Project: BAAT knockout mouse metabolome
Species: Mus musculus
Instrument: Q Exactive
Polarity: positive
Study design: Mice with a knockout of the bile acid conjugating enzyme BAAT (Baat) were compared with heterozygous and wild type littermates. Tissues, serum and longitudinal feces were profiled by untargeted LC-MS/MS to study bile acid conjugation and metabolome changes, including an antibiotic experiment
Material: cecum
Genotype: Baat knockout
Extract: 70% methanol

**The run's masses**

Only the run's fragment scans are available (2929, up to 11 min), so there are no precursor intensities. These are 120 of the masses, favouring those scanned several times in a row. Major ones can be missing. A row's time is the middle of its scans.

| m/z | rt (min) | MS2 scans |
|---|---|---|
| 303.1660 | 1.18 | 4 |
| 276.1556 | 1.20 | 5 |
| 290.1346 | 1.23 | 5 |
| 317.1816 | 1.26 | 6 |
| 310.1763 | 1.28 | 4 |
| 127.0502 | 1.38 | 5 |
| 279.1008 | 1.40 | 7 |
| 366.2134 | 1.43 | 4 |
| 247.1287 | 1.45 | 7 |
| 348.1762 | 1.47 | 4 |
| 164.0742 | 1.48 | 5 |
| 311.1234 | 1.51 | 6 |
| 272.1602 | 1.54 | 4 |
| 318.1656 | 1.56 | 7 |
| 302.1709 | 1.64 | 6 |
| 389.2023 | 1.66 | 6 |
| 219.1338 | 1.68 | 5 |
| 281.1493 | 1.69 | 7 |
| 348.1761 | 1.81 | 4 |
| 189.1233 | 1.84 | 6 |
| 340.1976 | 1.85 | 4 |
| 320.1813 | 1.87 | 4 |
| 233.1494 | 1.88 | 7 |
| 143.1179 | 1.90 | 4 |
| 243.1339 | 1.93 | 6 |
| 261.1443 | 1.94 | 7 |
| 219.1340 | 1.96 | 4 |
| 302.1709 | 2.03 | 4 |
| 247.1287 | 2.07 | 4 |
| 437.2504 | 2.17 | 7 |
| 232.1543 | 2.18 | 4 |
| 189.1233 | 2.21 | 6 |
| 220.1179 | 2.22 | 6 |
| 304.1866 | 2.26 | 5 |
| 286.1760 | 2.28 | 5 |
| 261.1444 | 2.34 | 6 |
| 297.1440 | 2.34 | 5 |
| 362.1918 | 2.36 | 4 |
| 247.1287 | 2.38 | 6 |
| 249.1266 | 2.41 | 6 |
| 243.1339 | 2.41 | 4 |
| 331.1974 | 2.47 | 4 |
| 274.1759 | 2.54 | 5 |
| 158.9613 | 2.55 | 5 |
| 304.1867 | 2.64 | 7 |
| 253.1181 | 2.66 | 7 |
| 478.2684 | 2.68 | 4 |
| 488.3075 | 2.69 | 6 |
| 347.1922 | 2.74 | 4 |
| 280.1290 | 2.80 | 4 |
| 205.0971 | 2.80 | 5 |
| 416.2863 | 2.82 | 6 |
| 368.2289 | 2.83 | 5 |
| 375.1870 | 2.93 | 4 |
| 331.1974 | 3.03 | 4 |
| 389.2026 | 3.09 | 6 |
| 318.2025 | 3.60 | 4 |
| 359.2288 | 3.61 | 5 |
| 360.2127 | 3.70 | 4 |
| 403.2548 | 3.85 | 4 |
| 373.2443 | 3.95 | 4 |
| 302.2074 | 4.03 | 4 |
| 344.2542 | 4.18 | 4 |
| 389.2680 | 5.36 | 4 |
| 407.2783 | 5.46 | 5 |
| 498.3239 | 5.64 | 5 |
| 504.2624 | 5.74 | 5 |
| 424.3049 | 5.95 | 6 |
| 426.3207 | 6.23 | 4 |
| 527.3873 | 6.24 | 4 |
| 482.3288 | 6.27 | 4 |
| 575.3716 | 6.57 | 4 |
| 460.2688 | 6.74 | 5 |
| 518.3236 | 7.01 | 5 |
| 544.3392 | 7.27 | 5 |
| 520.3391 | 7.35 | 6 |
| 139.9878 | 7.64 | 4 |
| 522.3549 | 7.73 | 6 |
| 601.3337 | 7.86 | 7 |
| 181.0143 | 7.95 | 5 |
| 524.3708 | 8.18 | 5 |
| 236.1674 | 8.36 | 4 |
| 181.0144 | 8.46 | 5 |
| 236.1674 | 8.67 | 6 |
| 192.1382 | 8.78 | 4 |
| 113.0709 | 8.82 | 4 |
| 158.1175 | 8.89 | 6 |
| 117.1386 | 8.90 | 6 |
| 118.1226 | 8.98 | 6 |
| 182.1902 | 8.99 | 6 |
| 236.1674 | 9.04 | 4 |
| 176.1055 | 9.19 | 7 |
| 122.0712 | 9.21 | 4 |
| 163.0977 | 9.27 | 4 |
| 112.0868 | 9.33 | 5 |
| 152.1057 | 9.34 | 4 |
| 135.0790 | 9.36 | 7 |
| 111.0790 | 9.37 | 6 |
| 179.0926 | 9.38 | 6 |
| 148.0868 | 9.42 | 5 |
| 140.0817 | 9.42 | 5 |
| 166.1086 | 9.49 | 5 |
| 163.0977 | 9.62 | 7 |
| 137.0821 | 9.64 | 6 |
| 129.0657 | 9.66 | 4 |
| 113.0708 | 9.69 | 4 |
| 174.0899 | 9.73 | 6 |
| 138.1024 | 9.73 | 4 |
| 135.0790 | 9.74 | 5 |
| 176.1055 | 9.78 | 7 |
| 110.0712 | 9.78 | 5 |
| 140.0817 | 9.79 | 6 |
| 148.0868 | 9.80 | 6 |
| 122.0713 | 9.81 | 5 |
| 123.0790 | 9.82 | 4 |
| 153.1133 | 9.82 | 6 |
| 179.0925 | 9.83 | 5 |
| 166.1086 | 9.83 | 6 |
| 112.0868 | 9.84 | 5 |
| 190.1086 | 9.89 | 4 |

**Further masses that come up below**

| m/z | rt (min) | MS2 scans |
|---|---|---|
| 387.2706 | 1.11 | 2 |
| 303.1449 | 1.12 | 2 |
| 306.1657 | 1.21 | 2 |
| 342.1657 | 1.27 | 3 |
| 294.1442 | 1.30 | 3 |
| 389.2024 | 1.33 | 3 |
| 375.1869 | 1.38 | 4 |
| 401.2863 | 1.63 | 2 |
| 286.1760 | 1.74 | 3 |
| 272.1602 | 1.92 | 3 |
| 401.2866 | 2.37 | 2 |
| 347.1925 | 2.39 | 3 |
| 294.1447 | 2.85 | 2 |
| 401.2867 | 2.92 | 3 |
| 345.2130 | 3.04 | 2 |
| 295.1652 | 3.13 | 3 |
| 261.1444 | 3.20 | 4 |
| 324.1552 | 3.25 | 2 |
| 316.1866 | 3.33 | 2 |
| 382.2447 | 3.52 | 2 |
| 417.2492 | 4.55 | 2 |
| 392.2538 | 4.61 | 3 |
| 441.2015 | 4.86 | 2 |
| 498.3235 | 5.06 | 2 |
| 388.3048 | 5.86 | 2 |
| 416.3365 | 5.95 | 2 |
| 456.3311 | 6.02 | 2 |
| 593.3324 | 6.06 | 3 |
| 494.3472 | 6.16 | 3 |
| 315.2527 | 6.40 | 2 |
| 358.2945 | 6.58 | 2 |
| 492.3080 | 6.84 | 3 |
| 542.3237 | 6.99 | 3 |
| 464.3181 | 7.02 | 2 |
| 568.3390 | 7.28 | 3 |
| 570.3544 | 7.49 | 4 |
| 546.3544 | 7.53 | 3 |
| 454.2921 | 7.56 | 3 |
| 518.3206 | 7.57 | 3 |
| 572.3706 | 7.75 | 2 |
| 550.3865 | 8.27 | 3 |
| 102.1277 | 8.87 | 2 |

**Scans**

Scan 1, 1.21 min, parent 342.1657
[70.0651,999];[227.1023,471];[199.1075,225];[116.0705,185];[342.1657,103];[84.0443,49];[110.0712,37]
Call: [M+H]+ of C15H23N3O6; probably Pro-Glu-Pro, O=C(O)CCC(NC(=O)C1CCCN1)C(=O)N1CCCC1C(=O)O or a near isomer. (p = 0.73). Class: Polypeptides.
Peaks: 70.0651 C4H8N+; 84.0443 C4H6NO+; 116.0705 C5H10NO2+; 199.1075 C9H15N2O3+; 227.1023 C10H15N2O4+; 342.1657 C15H24N3O6+ (precursor)

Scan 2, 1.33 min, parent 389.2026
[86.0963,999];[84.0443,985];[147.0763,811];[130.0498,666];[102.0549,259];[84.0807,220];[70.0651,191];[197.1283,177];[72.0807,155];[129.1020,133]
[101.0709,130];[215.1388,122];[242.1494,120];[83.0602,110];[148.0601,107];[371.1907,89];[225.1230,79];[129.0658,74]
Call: Tentatively Leu-Glu-Gln, CC(C)CC(N)C(=O)NC(CCC(=O)O)C(=O)NC(CCC(N)=O)C(=O)O or a related isomer (C16H28N4O7, [M+H]+). (p = 0.51).
Ranked candidates for C16H28N4O7 [M+H]+: Leu-Glu-Gln, CC(C)CC(N)C(=O)NC(CCC(=O)O)C(=O)NC(CCC(N)=O)C(=O)O, p=0.07; Glu-Ile-Gln, CCC(C)C(NC(=O)C(N)CCC(=O)O)C(=O)NC(CCC(N)=O)C(=O)O, p=0.03; none of these, p=0.90
Peaks: 70.0651 C4H8N+; 72.0807 C4H10N+; 83.0602 C4H7N2+; 84.0443 C4H6NO+; 84.0807 C5H10N+; 86.0963 C5H12N+; 101.0709 C4H9N2O+; 102.0549 C4H8NO2+; 129.0658 C5H9N2O2+; 129.1020 C6H13N2O+; 130.0498 C5H8NO3+; 147.0763 C5H11N2O3+; 148.0601 C5H10NO4+; 197.1283 C10H17N2O2+; 215.1388 C10H19N2O3+; 225.1230 C11H17N2O3+; 242.1494 C11H20N3O3+

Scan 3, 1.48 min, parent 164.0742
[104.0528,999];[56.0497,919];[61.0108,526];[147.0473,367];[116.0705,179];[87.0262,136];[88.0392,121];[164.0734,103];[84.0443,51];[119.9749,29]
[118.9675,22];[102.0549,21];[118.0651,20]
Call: [M+H]+ of Methionine methyl ester (C6H13NO2S); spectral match. COC(=O)C(N)CCSC. (Organic acids and derivatives / Carboxylic acids and derivatives).
Peaks: 56.0497 C3H6N+; 61.0108 C2H5S+; 84.0443 C4H6NO+; 87.0262 C4H7S+ (C2H7NO2 lost); 88.0392 C3H6NO2+ (C3H8S lost); 104.0528 C4H10NS+ (C2H4O2 lost); 116.0705 C5H10NO2+ (CH4S lost); 147.0473 C6H11O2S+ (NH3 lost); 164.0734 C6H14NO2S+ (precursor)

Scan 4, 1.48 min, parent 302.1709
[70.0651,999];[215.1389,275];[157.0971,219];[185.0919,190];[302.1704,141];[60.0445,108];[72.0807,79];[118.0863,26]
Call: [M+H]+ of C13H23N3O5; probably Ser-Pro-Val, CC(C)C(NC(=O)C1CCCN1C(=O)C(N)CO)C(=O)O or a near isomer. (p = 0.73). Class: Carboxylic acids and derivatives.
Peaks: 60.0445 C2H6NO+; 70.0651 C4H8N+; 72.0807 C4H10N+; 157.0971 C7H13N2O2+; 185.0919 C8H13N2O3+; 215.1389 C10H19N2O3+ (C3H5NO2 lost); 302.1704 C13H24N3O5+ (precursor)

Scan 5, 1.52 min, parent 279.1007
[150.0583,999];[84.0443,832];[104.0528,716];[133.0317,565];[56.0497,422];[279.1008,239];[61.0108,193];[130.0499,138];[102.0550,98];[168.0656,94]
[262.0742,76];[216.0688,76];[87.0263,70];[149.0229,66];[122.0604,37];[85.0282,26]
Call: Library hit: gamma-Glutamylmethionine; C10H18N2O5S; [M+H]+; CSCCC(N=C(O)CCC(N)C(=O)O)C(=O)O. Class: Organic acids and derivatives > Carboxylic acids and derivatives.
Peaks: 56.0497 C3H6N+; 61.0108 C2H5S+; 84.0443 C4H6NO+; 85.0282 C4H5O2+; 87.0263 C4H7S+; 102.0550 C4H8NO2+; 104.0528 C4H10NS+; 122.0604 C7H8NO+; 130.0499 C5H8NO3+; 133.0317 C5H9O2S+; 150.0583 C5H12NO2S+; 168.0656 C8H10NO3+; 216.0688 C9H14NO3S+ (CH5NO2 lost); 262.0742 C10H16NO5S+ (NH3 lost); 279.1008 C10H19N2O5S+ (precursor)

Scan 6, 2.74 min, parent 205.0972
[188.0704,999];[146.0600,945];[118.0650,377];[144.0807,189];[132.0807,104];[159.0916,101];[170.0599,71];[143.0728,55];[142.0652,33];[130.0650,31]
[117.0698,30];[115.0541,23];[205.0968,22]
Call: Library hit: Tryptophan; C11H12N2O2; [M+H]+; NC(Cc1c[nH]c2ccccc12)C(=O)O.
Peaks: 115.0541 C9H7+ (C2H6N2O2 lost); 117.0698 C9H9+ (C2H4N2O2 lost); 118.0650 C8H8N+ (C3H5NO2 lost); 130.0650 C9H8N+ indolylmethyl (quinolinium); 132.0807 C9H10N+ (C2H3NO2 lost); 142.0652 C10H8N+ (CH5NO2 lost); 144.0807 C10H10N+ (CH3NO2 lost); 146.0600 C9H8NO+ (C2H5NO lost); 159.0916 C10H11N2+ tryptophan immonium; 170.0599 C11H8NO+ (H2O + NH3 lost); 188.0704 C11H10NO2+ (NH3 lost); 205.0968 C11H13N2O2+ (precursor)

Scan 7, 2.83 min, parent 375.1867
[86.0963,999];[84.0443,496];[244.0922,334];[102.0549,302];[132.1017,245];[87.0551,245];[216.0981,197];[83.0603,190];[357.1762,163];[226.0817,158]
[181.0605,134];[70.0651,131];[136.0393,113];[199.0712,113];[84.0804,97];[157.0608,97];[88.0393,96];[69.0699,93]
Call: Tentatively Asn-Glu-Ile, CCC(C)C(NC(=O)C(CCC(=O)O)NC(=O)C(N)CC(N)=O)C(=O)O or a related isomer (C15H26N4O7, [M+H]+). (p = 0.52). Class: Polypeptides.
Ranked candidates for C15H26N4O7 [M+H]+: Asn-Glu-Ile, CCC(C)C(NC(=O)C(CCC(=O)O)NC(=O)C(N)CC(N)=O)C(=O)O, p=0.34; Asn-Glu-Leu, CC(C)CC(NC(=O)C(CCC(=O)O)NC(=O)C(N)CC(N)=O)C(=O)O, p=0.03; none of these, p=0.63
Peaks: 69.0699 C5H9+; 70.0651 C4H8N+; 83.0603 C4H7N2+; 84.0443 C4H6NO+; 84.0804 C5H10N+; 86.0963 C5H12N+; 87.0551 C3H7N2O+; 88.0393 C3H6NO2+; 102.0549 C4H8NO2+; 132.1017 C6H14NO2+; 136.0393 C7H6NO2+; 157.0608 C6H9N2O3+; 181.0605 C8H9N2O3+; 199.0712 C8H11N2O4+; 216.0981 C8H14N3O4+; 226.0817 C9H12N3O4+; 244.0922 C9H14N3O5+; 357.1762 C15H25N4O6+ (H2O lost)

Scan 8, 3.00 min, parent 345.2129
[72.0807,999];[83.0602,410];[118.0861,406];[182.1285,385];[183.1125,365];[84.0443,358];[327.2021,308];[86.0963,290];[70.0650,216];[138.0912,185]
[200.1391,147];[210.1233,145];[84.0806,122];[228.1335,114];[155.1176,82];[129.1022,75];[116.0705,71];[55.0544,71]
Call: Tentatively Gln-Val-Val, CC(C)C(NC(=O)C(NC(=O)C(N)CCC(N)=O)C(C)C)C(=O)O or a related isomer (C15H28N4O5, [M+H]+). (p = 0.51). Class: Polypeptides.
Ranked candidates for C15H28N4O5 [M+H]+: Gln-Val-Val, CC(C)C(NC(=O)C(NC(=O)C(N)CCC(N)=O)C(C)C)C(=O)O, p=0.39; none of these, p=0.61
Peaks: 55.0544 C4H7+; 70.0650 C4H8N+; 72.0807 C4H10N+; 83.0602 C4H7N2+; 84.0443 C4H6NO+; 84.0806 C5H10N+; 86.0963 C5H12N+; 116.0705 C5H10NO2+; 118.0861 C5H12NO2+; 129.1022 C6H13N2O+; 138.0912 C8H12NO+; 155.1176 C8H15N2O+; 182.1285 C9H16N3O+; 183.1125 C9H15N2O2+; 200.1391 C9H18N3O2+; 210.1233 C10H16N3O2+; 228.1335 C10H18N3O3+; 327.2021 C15H27N4O4+ (H2O lost)

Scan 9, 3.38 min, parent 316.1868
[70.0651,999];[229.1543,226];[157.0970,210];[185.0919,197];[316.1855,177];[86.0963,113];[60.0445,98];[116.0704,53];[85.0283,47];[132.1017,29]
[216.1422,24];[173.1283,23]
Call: Tentatively Ser-Pro-Ile, CCC(C)C(NC(=O)C1CCCN1C(=O)C(N)CO)C(=O)O or a related isomer (C14H25N3O5, [M+H]+). (p = 0.56).
Peaks: 60.0445 C2H6NO+; 70.0651 C4H8N+; 85.0283 C4H5O2+; 86.0963 C5H12N+; 116.0704 C5H10NO2+; 157.0970 C7H13N2O2+; 185.0919 C8H13N2O3+; 229.1543 C11H21N2O3+ (C3H5NO2 lost); 316.1855 C14H26N3O5+ (precursor)

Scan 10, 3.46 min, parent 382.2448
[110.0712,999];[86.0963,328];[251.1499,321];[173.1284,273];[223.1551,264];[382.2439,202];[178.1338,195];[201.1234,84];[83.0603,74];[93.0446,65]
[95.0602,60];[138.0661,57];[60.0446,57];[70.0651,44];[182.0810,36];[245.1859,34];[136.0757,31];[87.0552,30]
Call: Tentatively CCC(C)C(NC(=O)C(NC(=O)C(N)Cc1cnc[nH]1)C(C)CC)C(=O)O or a related isomer (C18H31N5O4, [M+H]+). (p = 0.52).
Ranked candidates for C18H31N5O4 [M+H]+: CCC(C)C(NC(=O)C(NC(=O)C(N)Cc1cnc[nH]1)C(C)CC)C(=O)O, p=0.06; CC(C)CC(NC(=O)C(CC(C)C)NC(=O)C(N)Cc1cnc[nH]1)C(=O)O, p=0.05; CCC(C)C(NC(=O)C(CC(C)C)NC(=O)C(N)Cc1cnc[nH]1)C(=O)O, p=0.04; CCC(C)C(NC(=O)C(N)Cc1cnc[nH]1)C(=O)NC(CC(C)C)C(=O)O, p=0.04; none of these, p=0.81
Peaks: 60.0446 C2H6NO+; 70.0651 C4H8N+; 83.0603 C4H7N2+; 86.0963 C5H12N+; 93.0446 C5H5N2+; 95.0602 C5H7N2+; 110.0712 C5H8N3+; 138.0661 C6H8N3O+; 173.1284 C8H17N2O2+; 178.1338 C10H16N3+; 201.1234 C9H17N2O3+; 223.1551 C11H19N4O+; 251.1499 C12H19N4O2+; 382.2439 C18H32N5O4+ (precursor)

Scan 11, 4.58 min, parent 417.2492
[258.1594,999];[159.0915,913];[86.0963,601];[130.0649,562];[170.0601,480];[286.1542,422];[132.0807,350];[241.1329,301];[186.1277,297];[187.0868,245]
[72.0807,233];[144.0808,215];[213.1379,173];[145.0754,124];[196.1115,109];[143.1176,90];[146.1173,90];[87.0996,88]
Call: Tentatively CCC(C)C(NC(=O)C(NC(=O)C(N)Cc1c[nH]c2ccccc12)C(C)C)C(=O)O or a related isomer (C22H32N4O4, [M+H]+). (p = 0.52).
Ranked candidates for C22H32N4O4 [M+H]+: CCC(C)C(NC(=O)C(NC(=O)C(N)Cc1c[nH]c2ccccc12)C(C)C)C(=O)O, p=0.37; CC(C)CC(NC(=O)C(NC(=O)C(N)Cc1c[nH]c2ccccc12)C(C)C)C(=O)O, p=0.17; none of these, p=0.46
Peaks: 72.0807 C4H10N+; 86.0963 C5H12N+; 130.0649 C9H8N+; 132.0807 C9H10N+; 143.1176 C7H15N2O+; 144.0808 C10H10N+; 145.0754 C9H9N2+; 146.1173 C7H16NO2+; 159.0915 C10H11N2+; 170.0601 C11H8NO+; 186.1277 C13H16N+; 187.0868 C11H11N2O+; 196.1115 C14H14N+; 213.1379 C14H17N2+; 241.1329 C15H17N2O+; 258.1594 C15H20N3O+; 286.1542 C16H20N3O2+

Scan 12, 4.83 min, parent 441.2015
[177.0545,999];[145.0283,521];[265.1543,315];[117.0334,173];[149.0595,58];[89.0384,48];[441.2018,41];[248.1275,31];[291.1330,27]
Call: Level 3: C24H28N2O6 | [M+H]+ | Diferuloyl putrescine or isomer | COc1cc(C=CC(=O)NCCCCNC(=O)C=Cc2ccc(O)c(OC)c2)ccc1O.
Peaks: 117.0334 C8H5O+; 145.0283 C9H5O2+; 149.0595 C9H9O2+; 177.0545 C10H9O3+; 248.1275 C14H18NO3+; 265.1543 C14H21N2O3+; 441.2018 C24H29N2O6+ (precursor)

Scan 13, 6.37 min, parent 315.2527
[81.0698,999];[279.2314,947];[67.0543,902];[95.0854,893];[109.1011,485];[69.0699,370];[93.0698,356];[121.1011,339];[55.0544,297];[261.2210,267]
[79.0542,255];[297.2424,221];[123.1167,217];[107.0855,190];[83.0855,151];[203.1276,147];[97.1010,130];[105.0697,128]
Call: Tentatively the lipid FA 18:1;O2 (C18H34O4, [M+H]+). (p = 0.55).
Peaks: 55.0544 C4H7+; 67.0543 C5H7+; 69.0699 C5H9+; 79.0542 C6H7+; 81.0698 C6H9+; 83.0855 C6H11+; 93.0698 C7H9+; 95.0854 C7H11+; 97.1010 C7H13+; 105.0697 C8H9+; 107.0855 C8H11+; 109.1011 C8H13+; 121.1011 C9H13+; 123.1167 C9H15+; 203.1276 C10H19O4+; 261.2210 C18H29O+ (3 H2O lost); 279.2314 C18H31O2+ (2 H2O lost); 297.2424 C18H33O3+ (H2O lost)

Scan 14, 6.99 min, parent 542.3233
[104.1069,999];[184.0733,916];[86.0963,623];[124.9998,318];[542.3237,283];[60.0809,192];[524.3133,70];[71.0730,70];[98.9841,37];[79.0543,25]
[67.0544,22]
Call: Fragments are those of a lysophosphatidylcholine. Mass fits LPC 20:5, C28H48NO7P, as [M+H]+.
Peaks: 60.0809 C3H10N+; 86.0963 C5H12N+; 104.1069 C5H14NO+; 124.9998 C2H6O4P+; 184.0733 C5H15NO4P+; 524.3133 C28H47NO6P+ (H2O lost); 542.3237 C28H49NO7P+ (precursor)

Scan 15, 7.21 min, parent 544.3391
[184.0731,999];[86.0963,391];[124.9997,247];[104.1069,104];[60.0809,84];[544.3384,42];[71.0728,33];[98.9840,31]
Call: [M+H]+ of LPC 20:4, C28H50NO7P (rule-based lipid annotation).
Peaks: 60.0809 C3H10N+; 86.0963 C5H12N+; 104.1069 C5H14NO+; 124.9997 C2H6O4P+; 184.0731 C5H15NO4P+; 544.3384 C28H51NO7P+ (precursor)

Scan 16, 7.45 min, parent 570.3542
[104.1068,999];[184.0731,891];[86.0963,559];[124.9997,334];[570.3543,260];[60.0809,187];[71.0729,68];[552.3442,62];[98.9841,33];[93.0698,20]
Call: Fragments are those of a lysophosphatidylcholine. Mass fits LPC 22:5, C30H52NO7P, as [M+H]+.
Peaks: 60.0809 C3H10N+; 86.0963 C5H12N+; 104.1068 C5H14NO+; 124.9997 C2H6O4P+; 184.0731 C5H15NO4P+; 552.3442 C30H51NO6P+ (H2O lost); 570.3543 C30H53NO7P+ (precursor)

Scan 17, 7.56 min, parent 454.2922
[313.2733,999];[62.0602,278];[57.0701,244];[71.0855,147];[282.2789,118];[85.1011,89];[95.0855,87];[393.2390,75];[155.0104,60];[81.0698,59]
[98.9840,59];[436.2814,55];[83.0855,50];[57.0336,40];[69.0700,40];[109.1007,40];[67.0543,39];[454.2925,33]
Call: Lipid: LPE 16:0 (C21H44NO7P, [M+H]+). Branching and the place of the chain on the backbone are not determined.
Peaks: 57.0701 C4H9+; 62.0602 C2H8NO+; 71.0855 C5H11+; 81.0698 C6H9+; 83.0855 C6H11+; 85.1011 C6H13+; 95.0855 C7H11+; 98.9840 H4O4P+; 155.0104 C3H8O5P+; 282.2789 C18H36NO+; 313.2733 C19H37O3+; 393.2390 C19H38O6P+ (C2H7NO lost); 436.2814 C21H43NO6P+ (H2O lost); 454.2925 C21H45NO7P+ (precursor)

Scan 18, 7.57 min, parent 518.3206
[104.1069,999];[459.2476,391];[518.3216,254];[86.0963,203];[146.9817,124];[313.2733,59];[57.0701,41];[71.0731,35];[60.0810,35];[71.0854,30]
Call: LPC 16:0, C24H50NO7P, [M+Na]+ (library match). The spectrum gives chain length, not branching or attachment site. Belongs to lysophosphatidylcholine.
Peaks: 57.0701 C4H9+; 60.0810 C3H10N+; 71.0854 C5H11+; 86.0963 C5H12N+; 104.1069 C5H14NO+; 146.9817 C2H5NaO4P+; 313.2733 C19H37O3+; 459.2476 C21H41NaO7P+ (C3H9N lost); 518.3216 C24H50NNaO7P+ (precursor)

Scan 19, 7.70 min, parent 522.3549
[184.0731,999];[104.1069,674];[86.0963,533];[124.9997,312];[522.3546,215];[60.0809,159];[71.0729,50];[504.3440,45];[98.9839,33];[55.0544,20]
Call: Level 3: LPC 18:1 | C26H52NO7P | [M+H]+. The chain is known only by its carbons and double bonds.
Peaks: 60.0809 C3H10N+; 86.0963 C5H12N+; 104.1069 C5H14NO+; 124.9997 C2H6O4P+; 184.0731 C5H15NO4P+; 504.3440 C26H51NO6P+ (H2O lost); 522.3546 C26H53NO7P+ (precursor)

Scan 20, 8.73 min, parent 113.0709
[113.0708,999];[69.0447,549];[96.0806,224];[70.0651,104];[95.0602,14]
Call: [M+H]+ of C5H8N2O, probably OCCn1ccnc1. (p = 0.75). Class: Azoles.
Ranked candidates for C5H8N2O [M+H]+: OCCn1ccnc1, p=0.75; none of these, p=0.25
Peaks: 69.0447 C3H5N2+ (C2H4O lost); 70.0651 C4H8N+ (HNCO lost); 113.0708 C5H9N2O+ (precursor)

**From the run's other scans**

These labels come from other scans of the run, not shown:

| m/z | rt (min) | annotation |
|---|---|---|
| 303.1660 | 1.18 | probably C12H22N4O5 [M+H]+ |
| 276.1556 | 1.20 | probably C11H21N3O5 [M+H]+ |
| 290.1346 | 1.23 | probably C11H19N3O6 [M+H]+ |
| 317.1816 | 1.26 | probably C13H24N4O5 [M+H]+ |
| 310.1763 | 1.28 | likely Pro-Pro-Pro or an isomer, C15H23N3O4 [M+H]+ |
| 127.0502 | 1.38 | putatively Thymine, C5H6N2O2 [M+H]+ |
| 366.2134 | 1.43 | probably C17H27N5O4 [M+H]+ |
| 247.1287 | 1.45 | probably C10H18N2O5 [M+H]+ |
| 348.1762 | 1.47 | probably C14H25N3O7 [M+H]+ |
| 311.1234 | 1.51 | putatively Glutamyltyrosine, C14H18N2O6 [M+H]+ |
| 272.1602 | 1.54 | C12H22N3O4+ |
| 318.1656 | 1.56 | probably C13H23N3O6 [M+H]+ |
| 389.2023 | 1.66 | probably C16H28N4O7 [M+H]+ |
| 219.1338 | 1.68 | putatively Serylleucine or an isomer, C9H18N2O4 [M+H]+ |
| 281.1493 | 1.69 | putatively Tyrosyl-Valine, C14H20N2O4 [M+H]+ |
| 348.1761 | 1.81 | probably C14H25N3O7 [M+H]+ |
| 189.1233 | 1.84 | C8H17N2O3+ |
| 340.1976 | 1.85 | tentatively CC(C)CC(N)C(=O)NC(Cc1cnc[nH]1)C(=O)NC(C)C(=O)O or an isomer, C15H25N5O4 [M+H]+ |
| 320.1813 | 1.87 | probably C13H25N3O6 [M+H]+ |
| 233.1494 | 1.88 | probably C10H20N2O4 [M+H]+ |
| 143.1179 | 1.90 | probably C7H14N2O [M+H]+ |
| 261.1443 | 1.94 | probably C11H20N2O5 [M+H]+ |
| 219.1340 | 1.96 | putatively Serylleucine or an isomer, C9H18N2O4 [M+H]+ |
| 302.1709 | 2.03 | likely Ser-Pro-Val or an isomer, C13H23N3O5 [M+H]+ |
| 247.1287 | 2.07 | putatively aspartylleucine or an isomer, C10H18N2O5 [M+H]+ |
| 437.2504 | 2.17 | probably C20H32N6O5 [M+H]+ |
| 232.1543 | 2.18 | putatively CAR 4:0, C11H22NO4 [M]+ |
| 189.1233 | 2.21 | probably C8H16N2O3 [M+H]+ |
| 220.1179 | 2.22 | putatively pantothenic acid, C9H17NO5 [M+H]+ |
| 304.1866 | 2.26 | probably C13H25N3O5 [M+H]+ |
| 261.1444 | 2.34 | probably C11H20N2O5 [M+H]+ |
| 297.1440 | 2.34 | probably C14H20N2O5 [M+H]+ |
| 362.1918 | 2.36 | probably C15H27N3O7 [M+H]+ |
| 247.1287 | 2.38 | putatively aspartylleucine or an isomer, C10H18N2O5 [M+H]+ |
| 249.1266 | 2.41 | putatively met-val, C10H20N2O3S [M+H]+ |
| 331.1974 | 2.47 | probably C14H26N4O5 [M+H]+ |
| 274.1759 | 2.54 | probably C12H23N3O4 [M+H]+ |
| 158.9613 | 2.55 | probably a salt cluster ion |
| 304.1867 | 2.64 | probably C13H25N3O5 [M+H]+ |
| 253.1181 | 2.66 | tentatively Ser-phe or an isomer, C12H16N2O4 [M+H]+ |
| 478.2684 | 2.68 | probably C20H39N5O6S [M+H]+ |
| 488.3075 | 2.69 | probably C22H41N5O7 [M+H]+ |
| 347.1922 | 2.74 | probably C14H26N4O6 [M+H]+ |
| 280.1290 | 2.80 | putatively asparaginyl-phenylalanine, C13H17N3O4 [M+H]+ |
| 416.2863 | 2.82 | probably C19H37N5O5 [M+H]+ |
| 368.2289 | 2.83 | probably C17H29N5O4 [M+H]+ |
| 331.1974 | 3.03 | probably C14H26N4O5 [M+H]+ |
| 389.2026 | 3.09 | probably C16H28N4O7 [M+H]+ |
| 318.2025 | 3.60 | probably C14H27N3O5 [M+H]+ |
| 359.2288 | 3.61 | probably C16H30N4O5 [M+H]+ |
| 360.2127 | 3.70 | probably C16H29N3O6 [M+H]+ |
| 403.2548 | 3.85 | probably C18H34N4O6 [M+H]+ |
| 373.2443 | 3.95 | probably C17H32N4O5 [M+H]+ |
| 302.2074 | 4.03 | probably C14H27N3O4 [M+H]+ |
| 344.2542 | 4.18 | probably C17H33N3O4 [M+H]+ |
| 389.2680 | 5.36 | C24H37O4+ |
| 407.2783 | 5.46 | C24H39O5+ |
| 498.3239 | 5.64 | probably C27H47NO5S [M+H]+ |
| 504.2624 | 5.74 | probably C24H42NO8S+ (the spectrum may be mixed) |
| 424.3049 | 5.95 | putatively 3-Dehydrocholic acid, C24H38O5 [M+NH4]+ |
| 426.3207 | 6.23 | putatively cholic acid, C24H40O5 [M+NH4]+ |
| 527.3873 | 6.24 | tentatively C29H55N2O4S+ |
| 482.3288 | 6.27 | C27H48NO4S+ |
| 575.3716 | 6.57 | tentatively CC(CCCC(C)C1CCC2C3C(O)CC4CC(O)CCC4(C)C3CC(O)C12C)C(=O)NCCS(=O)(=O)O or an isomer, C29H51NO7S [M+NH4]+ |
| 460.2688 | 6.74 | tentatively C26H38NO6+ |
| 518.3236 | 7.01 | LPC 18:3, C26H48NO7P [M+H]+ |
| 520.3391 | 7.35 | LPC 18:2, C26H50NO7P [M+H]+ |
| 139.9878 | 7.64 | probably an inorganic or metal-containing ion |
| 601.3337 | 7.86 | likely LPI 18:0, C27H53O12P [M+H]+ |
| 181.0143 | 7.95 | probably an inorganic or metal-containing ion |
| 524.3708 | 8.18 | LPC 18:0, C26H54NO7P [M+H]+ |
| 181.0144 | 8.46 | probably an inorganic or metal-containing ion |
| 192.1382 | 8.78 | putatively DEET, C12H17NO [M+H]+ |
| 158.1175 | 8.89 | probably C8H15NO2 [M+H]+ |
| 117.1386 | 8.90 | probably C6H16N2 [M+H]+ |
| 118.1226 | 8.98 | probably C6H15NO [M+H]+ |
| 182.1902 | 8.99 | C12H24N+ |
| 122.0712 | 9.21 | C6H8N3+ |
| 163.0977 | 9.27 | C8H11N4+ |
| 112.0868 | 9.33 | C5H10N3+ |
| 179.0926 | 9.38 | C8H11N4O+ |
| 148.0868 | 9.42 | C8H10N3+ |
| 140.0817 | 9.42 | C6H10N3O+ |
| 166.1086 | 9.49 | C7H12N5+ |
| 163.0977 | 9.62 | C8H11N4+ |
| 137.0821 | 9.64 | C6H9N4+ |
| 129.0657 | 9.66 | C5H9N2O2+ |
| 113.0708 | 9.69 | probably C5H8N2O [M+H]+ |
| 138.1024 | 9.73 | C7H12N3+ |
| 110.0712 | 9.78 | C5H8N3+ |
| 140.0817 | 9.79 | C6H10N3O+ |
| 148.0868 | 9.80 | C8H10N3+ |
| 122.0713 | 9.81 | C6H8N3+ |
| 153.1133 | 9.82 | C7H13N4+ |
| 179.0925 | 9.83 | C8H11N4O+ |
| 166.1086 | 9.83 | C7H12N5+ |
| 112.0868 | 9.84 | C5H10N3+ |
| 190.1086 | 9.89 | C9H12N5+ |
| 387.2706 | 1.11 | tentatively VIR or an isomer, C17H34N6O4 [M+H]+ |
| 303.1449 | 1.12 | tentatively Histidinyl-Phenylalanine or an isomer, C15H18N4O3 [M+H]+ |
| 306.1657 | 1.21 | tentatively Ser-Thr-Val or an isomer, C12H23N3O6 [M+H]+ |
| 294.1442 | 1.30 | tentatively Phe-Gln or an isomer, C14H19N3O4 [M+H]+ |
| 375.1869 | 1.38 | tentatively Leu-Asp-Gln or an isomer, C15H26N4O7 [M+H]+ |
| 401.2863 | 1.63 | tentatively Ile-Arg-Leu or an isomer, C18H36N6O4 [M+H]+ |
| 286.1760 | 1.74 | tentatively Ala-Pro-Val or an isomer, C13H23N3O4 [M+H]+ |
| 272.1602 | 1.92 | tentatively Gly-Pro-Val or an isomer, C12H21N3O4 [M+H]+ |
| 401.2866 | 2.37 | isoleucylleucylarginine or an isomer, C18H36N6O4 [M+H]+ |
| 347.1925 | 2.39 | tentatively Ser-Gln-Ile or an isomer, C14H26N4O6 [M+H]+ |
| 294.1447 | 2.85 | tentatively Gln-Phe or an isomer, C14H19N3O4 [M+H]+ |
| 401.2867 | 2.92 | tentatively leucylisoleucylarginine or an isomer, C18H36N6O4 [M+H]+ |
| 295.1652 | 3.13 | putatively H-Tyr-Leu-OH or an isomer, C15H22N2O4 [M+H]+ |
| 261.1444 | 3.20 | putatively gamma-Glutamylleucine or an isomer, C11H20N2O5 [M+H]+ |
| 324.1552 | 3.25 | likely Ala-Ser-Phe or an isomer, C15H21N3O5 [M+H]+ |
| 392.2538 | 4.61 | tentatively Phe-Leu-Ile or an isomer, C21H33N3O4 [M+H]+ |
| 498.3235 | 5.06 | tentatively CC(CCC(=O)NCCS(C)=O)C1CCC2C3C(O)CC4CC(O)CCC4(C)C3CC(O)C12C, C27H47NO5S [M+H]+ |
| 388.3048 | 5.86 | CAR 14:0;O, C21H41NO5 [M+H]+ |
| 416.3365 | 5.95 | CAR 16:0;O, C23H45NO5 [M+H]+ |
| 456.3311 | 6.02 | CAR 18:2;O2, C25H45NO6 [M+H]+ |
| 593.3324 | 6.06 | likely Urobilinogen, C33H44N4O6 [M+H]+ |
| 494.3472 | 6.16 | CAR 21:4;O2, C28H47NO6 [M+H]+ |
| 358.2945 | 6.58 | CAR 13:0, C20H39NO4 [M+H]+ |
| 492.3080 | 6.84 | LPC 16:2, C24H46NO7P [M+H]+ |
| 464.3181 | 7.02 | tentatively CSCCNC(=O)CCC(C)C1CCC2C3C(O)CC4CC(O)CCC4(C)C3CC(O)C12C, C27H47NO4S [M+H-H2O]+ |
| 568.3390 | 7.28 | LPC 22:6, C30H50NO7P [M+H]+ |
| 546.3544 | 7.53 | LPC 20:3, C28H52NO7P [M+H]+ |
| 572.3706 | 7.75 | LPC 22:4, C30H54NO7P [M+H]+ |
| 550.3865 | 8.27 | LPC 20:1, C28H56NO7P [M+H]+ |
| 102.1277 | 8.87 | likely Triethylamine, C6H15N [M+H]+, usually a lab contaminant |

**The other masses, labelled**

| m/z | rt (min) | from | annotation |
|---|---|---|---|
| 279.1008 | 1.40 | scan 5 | putatively gamma-Glutamylmethionine, C10H18N2O5S [M+H]+ |
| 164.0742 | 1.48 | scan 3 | putatively Methionine methyl ester, C6H13NO2S [M+H]+ |
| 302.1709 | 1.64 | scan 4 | likely Ser-Pro-Val or an isomer, C13H23N3O5 [M+H]+ |
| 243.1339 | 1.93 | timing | probably [M+H-H2O]+ of the molecule that gives 261.1443 (C11H20N2O5) |
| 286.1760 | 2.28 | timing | probably [M+H-H2O]+ of the molecule that gives 304.1866 (C13H25N3O5) |
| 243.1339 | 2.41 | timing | probably [M+H-H2O]+ of the molecule that gives 261.1444 (C11H20N2O5) |
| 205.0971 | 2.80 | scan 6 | putatively Tryptophan, C11H12N2O2 [M+H]+ |
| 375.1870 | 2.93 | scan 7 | tentatively Asn-Glu-Ile or an isomer, C15H26N4O7 [M+H]+ |
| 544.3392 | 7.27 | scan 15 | LPC 20:4, C28H50NO7P [M+H]+ |
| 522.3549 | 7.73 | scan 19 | LPC 18:1, C26H52NO7P [M+H]+ |
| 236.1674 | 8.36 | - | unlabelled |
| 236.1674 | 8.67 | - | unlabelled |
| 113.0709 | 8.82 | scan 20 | likely OCCn1ccnc1, C5H8N2O [M+H]+ |
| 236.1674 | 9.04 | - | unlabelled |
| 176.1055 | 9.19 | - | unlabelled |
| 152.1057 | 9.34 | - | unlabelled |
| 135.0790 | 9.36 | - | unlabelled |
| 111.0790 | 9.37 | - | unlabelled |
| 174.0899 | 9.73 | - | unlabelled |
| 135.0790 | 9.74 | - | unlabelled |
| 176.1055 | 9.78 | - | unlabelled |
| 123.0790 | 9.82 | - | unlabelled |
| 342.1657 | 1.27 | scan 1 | likely Pro-Glu-Pro or an isomer, C15H23N3O6 [M+H]+ |
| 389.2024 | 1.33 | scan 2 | tentatively Leu-Glu-Gln or an isomer, C16H28N4O7 [M+H]+ |
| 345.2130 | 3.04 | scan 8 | tentatively Gln-Val-Val or an isomer, C15H28N4O5 [M+H]+ |
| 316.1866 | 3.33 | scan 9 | tentatively Ser-Pro-Ile or an isomer, C14H25N3O5 [M+H]+ |
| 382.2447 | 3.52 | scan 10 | tentatively CCC(C)C(NC(=O)C(NC(=O)C(N)Cc1cnc[nH]1)C(C)CC)C(=O)O or an isomer, C18H31N5O4 [M+H]+ |
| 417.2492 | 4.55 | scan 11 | tentatively CCC(C)C(NC(=O)C(NC(=O)C(N)Cc1c[nH]c2ccccc12)C(C)C)C(=O)O or an isomer, C22H32N4O4 [M+H]+ |
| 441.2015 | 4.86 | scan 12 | tentatively Diferuloyl putrescine or an isomer, C24H28N2O6 [M+H]+ |
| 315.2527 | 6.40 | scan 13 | tentatively FA 18:1;O2, C18H34O4 [M+H]+ |
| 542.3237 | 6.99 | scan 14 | LPC 20:5, C28H48NO7P [M+H]+ |
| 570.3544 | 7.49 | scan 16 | LPC 22:5, C30H52NO7P [M+H]+ |
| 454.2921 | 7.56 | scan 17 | LPE 16:0, C21H44NO7P [M+H]+ |
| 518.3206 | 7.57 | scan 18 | putatively LPC 16:0, C24H50NO7P [M+Na]+ |

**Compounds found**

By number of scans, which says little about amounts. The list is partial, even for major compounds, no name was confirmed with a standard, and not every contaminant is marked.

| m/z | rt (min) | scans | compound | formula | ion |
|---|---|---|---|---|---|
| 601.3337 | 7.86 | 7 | likely LPI 18:0 | C27H53O12P | [M+H]+ |
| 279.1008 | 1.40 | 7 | putatively gamma-Glutamylmethionine | C10H18N2O5S | [M+H]+ |
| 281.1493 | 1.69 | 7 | putatively Tyrosyl-Valine | C14H20N2O4 | [M+H]+ |
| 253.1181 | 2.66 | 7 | tentatively Ser-phe or an isomer | C12H16N2O4 | [M+H]+ |
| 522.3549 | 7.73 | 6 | LPC 18:1 | C26H52NO7P | [M+H]+ |
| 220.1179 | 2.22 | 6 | putatively pantothenic acid | C9H17NO5 | [M+H]+ |
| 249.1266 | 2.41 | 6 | putatively met-val | C10H20N2O3S | [M+H]+ |
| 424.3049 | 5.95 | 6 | putatively 3-Dehydrocholic acid | C24H38O5 | [M+NH4]+ |
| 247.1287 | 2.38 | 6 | putatively aspartylleucine or an isomer | C10H18N2O5 | [M+H]+ |
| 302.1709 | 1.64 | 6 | likely Ser-Pro-Val or an isomer | C13H23N3O5 | [M+H]+ |
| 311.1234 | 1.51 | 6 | putatively Glutamyltyrosine | C14H18N2O6 | [M+H]+ |
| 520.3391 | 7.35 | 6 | LPC 18:2 | C26H50NO7P | [M+H]+ |
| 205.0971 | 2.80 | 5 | putatively Tryptophan | C11H12N2O2 | [M+H]+ |
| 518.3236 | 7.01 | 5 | LPC 18:3 | C26H48NO7P | [M+H]+ |
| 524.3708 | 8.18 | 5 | LPC 18:0 | C26H54NO7P | [M+H]+ |
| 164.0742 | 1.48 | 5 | putatively Methionine methyl ester | C6H13NO2S | [M+H]+ |
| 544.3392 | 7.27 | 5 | LPC 20:4 | C28H50NO7P | [M+H]+ |
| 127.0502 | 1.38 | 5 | putatively Thymine | C5H6N2O2 | [M+H]+ |
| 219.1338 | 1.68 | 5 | putatively Serylleucine or an isomer | C9H18N2O4 | [M+H]+ |
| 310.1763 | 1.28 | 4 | likely Pro-Pro-Pro or an isomer | C15H23N3O4 | [M+H]+ |
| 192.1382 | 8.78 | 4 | putatively DEET | C12H17NO | [M+H]+ |
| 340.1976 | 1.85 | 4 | tentatively CC(C)CC(N)C(=O)NC(Cc1cnc[nH]1)C(=O)NC(C)C(=O)O or an isomer | C15H25N5O4 | [M+H]+ |
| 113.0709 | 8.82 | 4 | likely OCCn1ccnc1 | C5H8N2O | [M+H]+ |
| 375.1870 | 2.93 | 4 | tentatively Asn-Glu-Ile or an isomer | C15H26N4O7 | [M+H]+ |
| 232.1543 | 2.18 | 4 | putatively CAR 4:0 | C11H22NO4 | [M]+ |
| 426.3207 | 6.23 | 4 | putatively cholic acid | C24H40O5 | [M+NH4]+ |
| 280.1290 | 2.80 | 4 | putatively asparaginyl-phenylalanine | C13H17N3O4 | [M+H]+ |
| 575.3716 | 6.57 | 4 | tentatively CC(CCCC(C)C1CCC2C3C(O)CC4CC(O)CCC4(C)C3CC(O)C12C)C(=O)NCCS(=O)(=O)O or an isomer | C29H51NO7S | [M+NH4]+ |
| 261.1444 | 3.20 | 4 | putatively gamma-Glutamylleucine or an isomer | C11H20N2O5 | [M+H]+ |
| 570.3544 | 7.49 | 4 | LPC 22:5 | C30H52NO7P | [M+H]+ |
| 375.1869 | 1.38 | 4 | tentatively Leu-Asp-Gln or an isomer | C15H26N4O7 | [M+H]+ |
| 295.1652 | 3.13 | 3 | putatively H-Tyr-Leu-OH or an isomer | C15H22N2O4 | [M+H]+ |
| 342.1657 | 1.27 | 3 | likely Pro-Glu-Pro or an isomer | C15H23N3O6 | [M+H]+ |
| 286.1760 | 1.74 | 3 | tentatively Ala-Pro-Val or an isomer | C13H23N3O4 | [M+H]+ |
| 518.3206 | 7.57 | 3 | putatively LPC 16:0 | C24H50NO7P | [M+Na]+ |
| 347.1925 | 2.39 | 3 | tentatively Ser-Gln-Ile or an isomer | C14H26N4O6 | [M+H]+ |
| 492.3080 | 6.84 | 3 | LPC 16:2 | C24H46NO7P | [M+H]+ |
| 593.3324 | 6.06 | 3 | likely Urobilinogen | C33H44N4O6 | [M+H]+ |
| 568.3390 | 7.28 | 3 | LPC 22:6 | C30H50NO7P | [M+H]+ |
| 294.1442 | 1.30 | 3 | tentatively Phe-Gln or an isomer | C14H19N3O4 | [M+H]+ |
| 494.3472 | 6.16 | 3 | CAR 21:4;O2 | C28H47NO6 | [M+H]+ |
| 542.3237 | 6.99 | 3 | LPC 20:5 | C28H48NO7P | [M+H]+ |
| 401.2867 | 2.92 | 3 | tentatively leucylisoleucylarginine or an isomer | C18H36N6O4 | [M+H]+ |
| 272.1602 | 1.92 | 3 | tentatively Gly-Pro-Val or an isomer | C12H21N3O4 | [M+H]+ |
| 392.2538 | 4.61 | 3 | tentatively Phe-Leu-Ile or an isomer | C21H33N3O4 | [M+H]+ |
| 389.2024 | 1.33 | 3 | tentatively Leu-Glu-Gln or an isomer | C16H28N4O7 | [M+H]+ |
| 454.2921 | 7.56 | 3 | LPE 16:0 | C21H44NO7P | [M+H]+ |
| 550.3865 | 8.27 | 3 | LPC 20:1 | C28H56NO7P | [M+H]+ |
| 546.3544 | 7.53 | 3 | LPC 20:3 | C28H52NO7P | [M+H]+ |
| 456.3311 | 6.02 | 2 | CAR 18:2;O2 | C25H45NO6 | [M+H]+ |
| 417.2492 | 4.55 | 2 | tentatively CCC(C)C(NC(=O)C(NC(=O)C(N)Cc1c[nH]c2ccccc12)C(C)C)C(=O)O or an isomer | C22H32N4O4 | [M+H]+ |
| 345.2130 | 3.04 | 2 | tentatively Gln-Val-Val or an isomer | C15H28N4O5 | [M+H]+ |
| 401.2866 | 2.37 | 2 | isoleucylleucylarginine or an isomer | C18H36N6O4 | [M+H]+ |
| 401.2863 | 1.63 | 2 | tentatively Ile-Arg-Leu or an isomer | C18H36N6O4 | [M+H]+ |
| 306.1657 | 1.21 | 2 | tentatively Ser-Thr-Val or an isomer | C12H23N3O6 | [M+H]+ |
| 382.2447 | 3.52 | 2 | tentatively CCC(C)C(NC(=O)C(NC(=O)C(N)Cc1cnc[nH]1)C(C)CC)C(=O)O or an isomer | C18H31N5O4 | [M+H]+ |
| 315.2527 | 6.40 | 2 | tentatively FA 18:1;O2 | C18H34O4 | [M+H]+ |
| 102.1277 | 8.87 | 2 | likely Triethylamine, usually a lab contaminant | C6H15N | [M+H]+ |
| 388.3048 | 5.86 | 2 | CAR 14:0;O | C21H41NO5 | [M+H]+ |
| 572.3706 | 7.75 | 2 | LPC 22:4 | C30H54NO7P | [M+H]+ |
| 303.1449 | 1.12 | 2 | tentatively Histidinyl-Phenylalanine or an isomer | C15H18N4O3 | [M+H]+ |
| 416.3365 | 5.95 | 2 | CAR 16:0;O | C23H45NO5 | [M+H]+ |
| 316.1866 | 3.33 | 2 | tentatively Ser-Pro-Ile or an isomer | C14H25N3O5 | [M+H]+ |
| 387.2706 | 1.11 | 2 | tentatively VIR or an isomer | C17H34N6O4 | [M+H]+ |
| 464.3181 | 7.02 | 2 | tentatively CSCCNC(=O)CCC(C)C1CCC2C3C(O)CC4CC(O)CCC4(C)C3CC(O)C12C | C27H47NO4S | [M+H-H2O]+ |
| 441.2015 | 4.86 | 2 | tentatively Diferuloyl putrescine or an isomer | C24H28N2O6 | [M+H]+ |
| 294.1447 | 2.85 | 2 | tentatively Gln-Phe or an isomer | C14H19N3O4 | [M+H]+ |
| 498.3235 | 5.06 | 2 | tentatively CC(CCC(=O)NCCS(C)=O)C1CCC2C3C(O)CC4CC(O)CCC4(C)C3CC(O)C12C | C27H47NO5S | [M+H]+ |
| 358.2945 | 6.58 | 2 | CAR 13:0 | C20H39NO4 | [M+H]+ |
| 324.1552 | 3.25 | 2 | likely Ala-Ser-Phe or an isomer | C15H21N3O5 | [M+H]+ |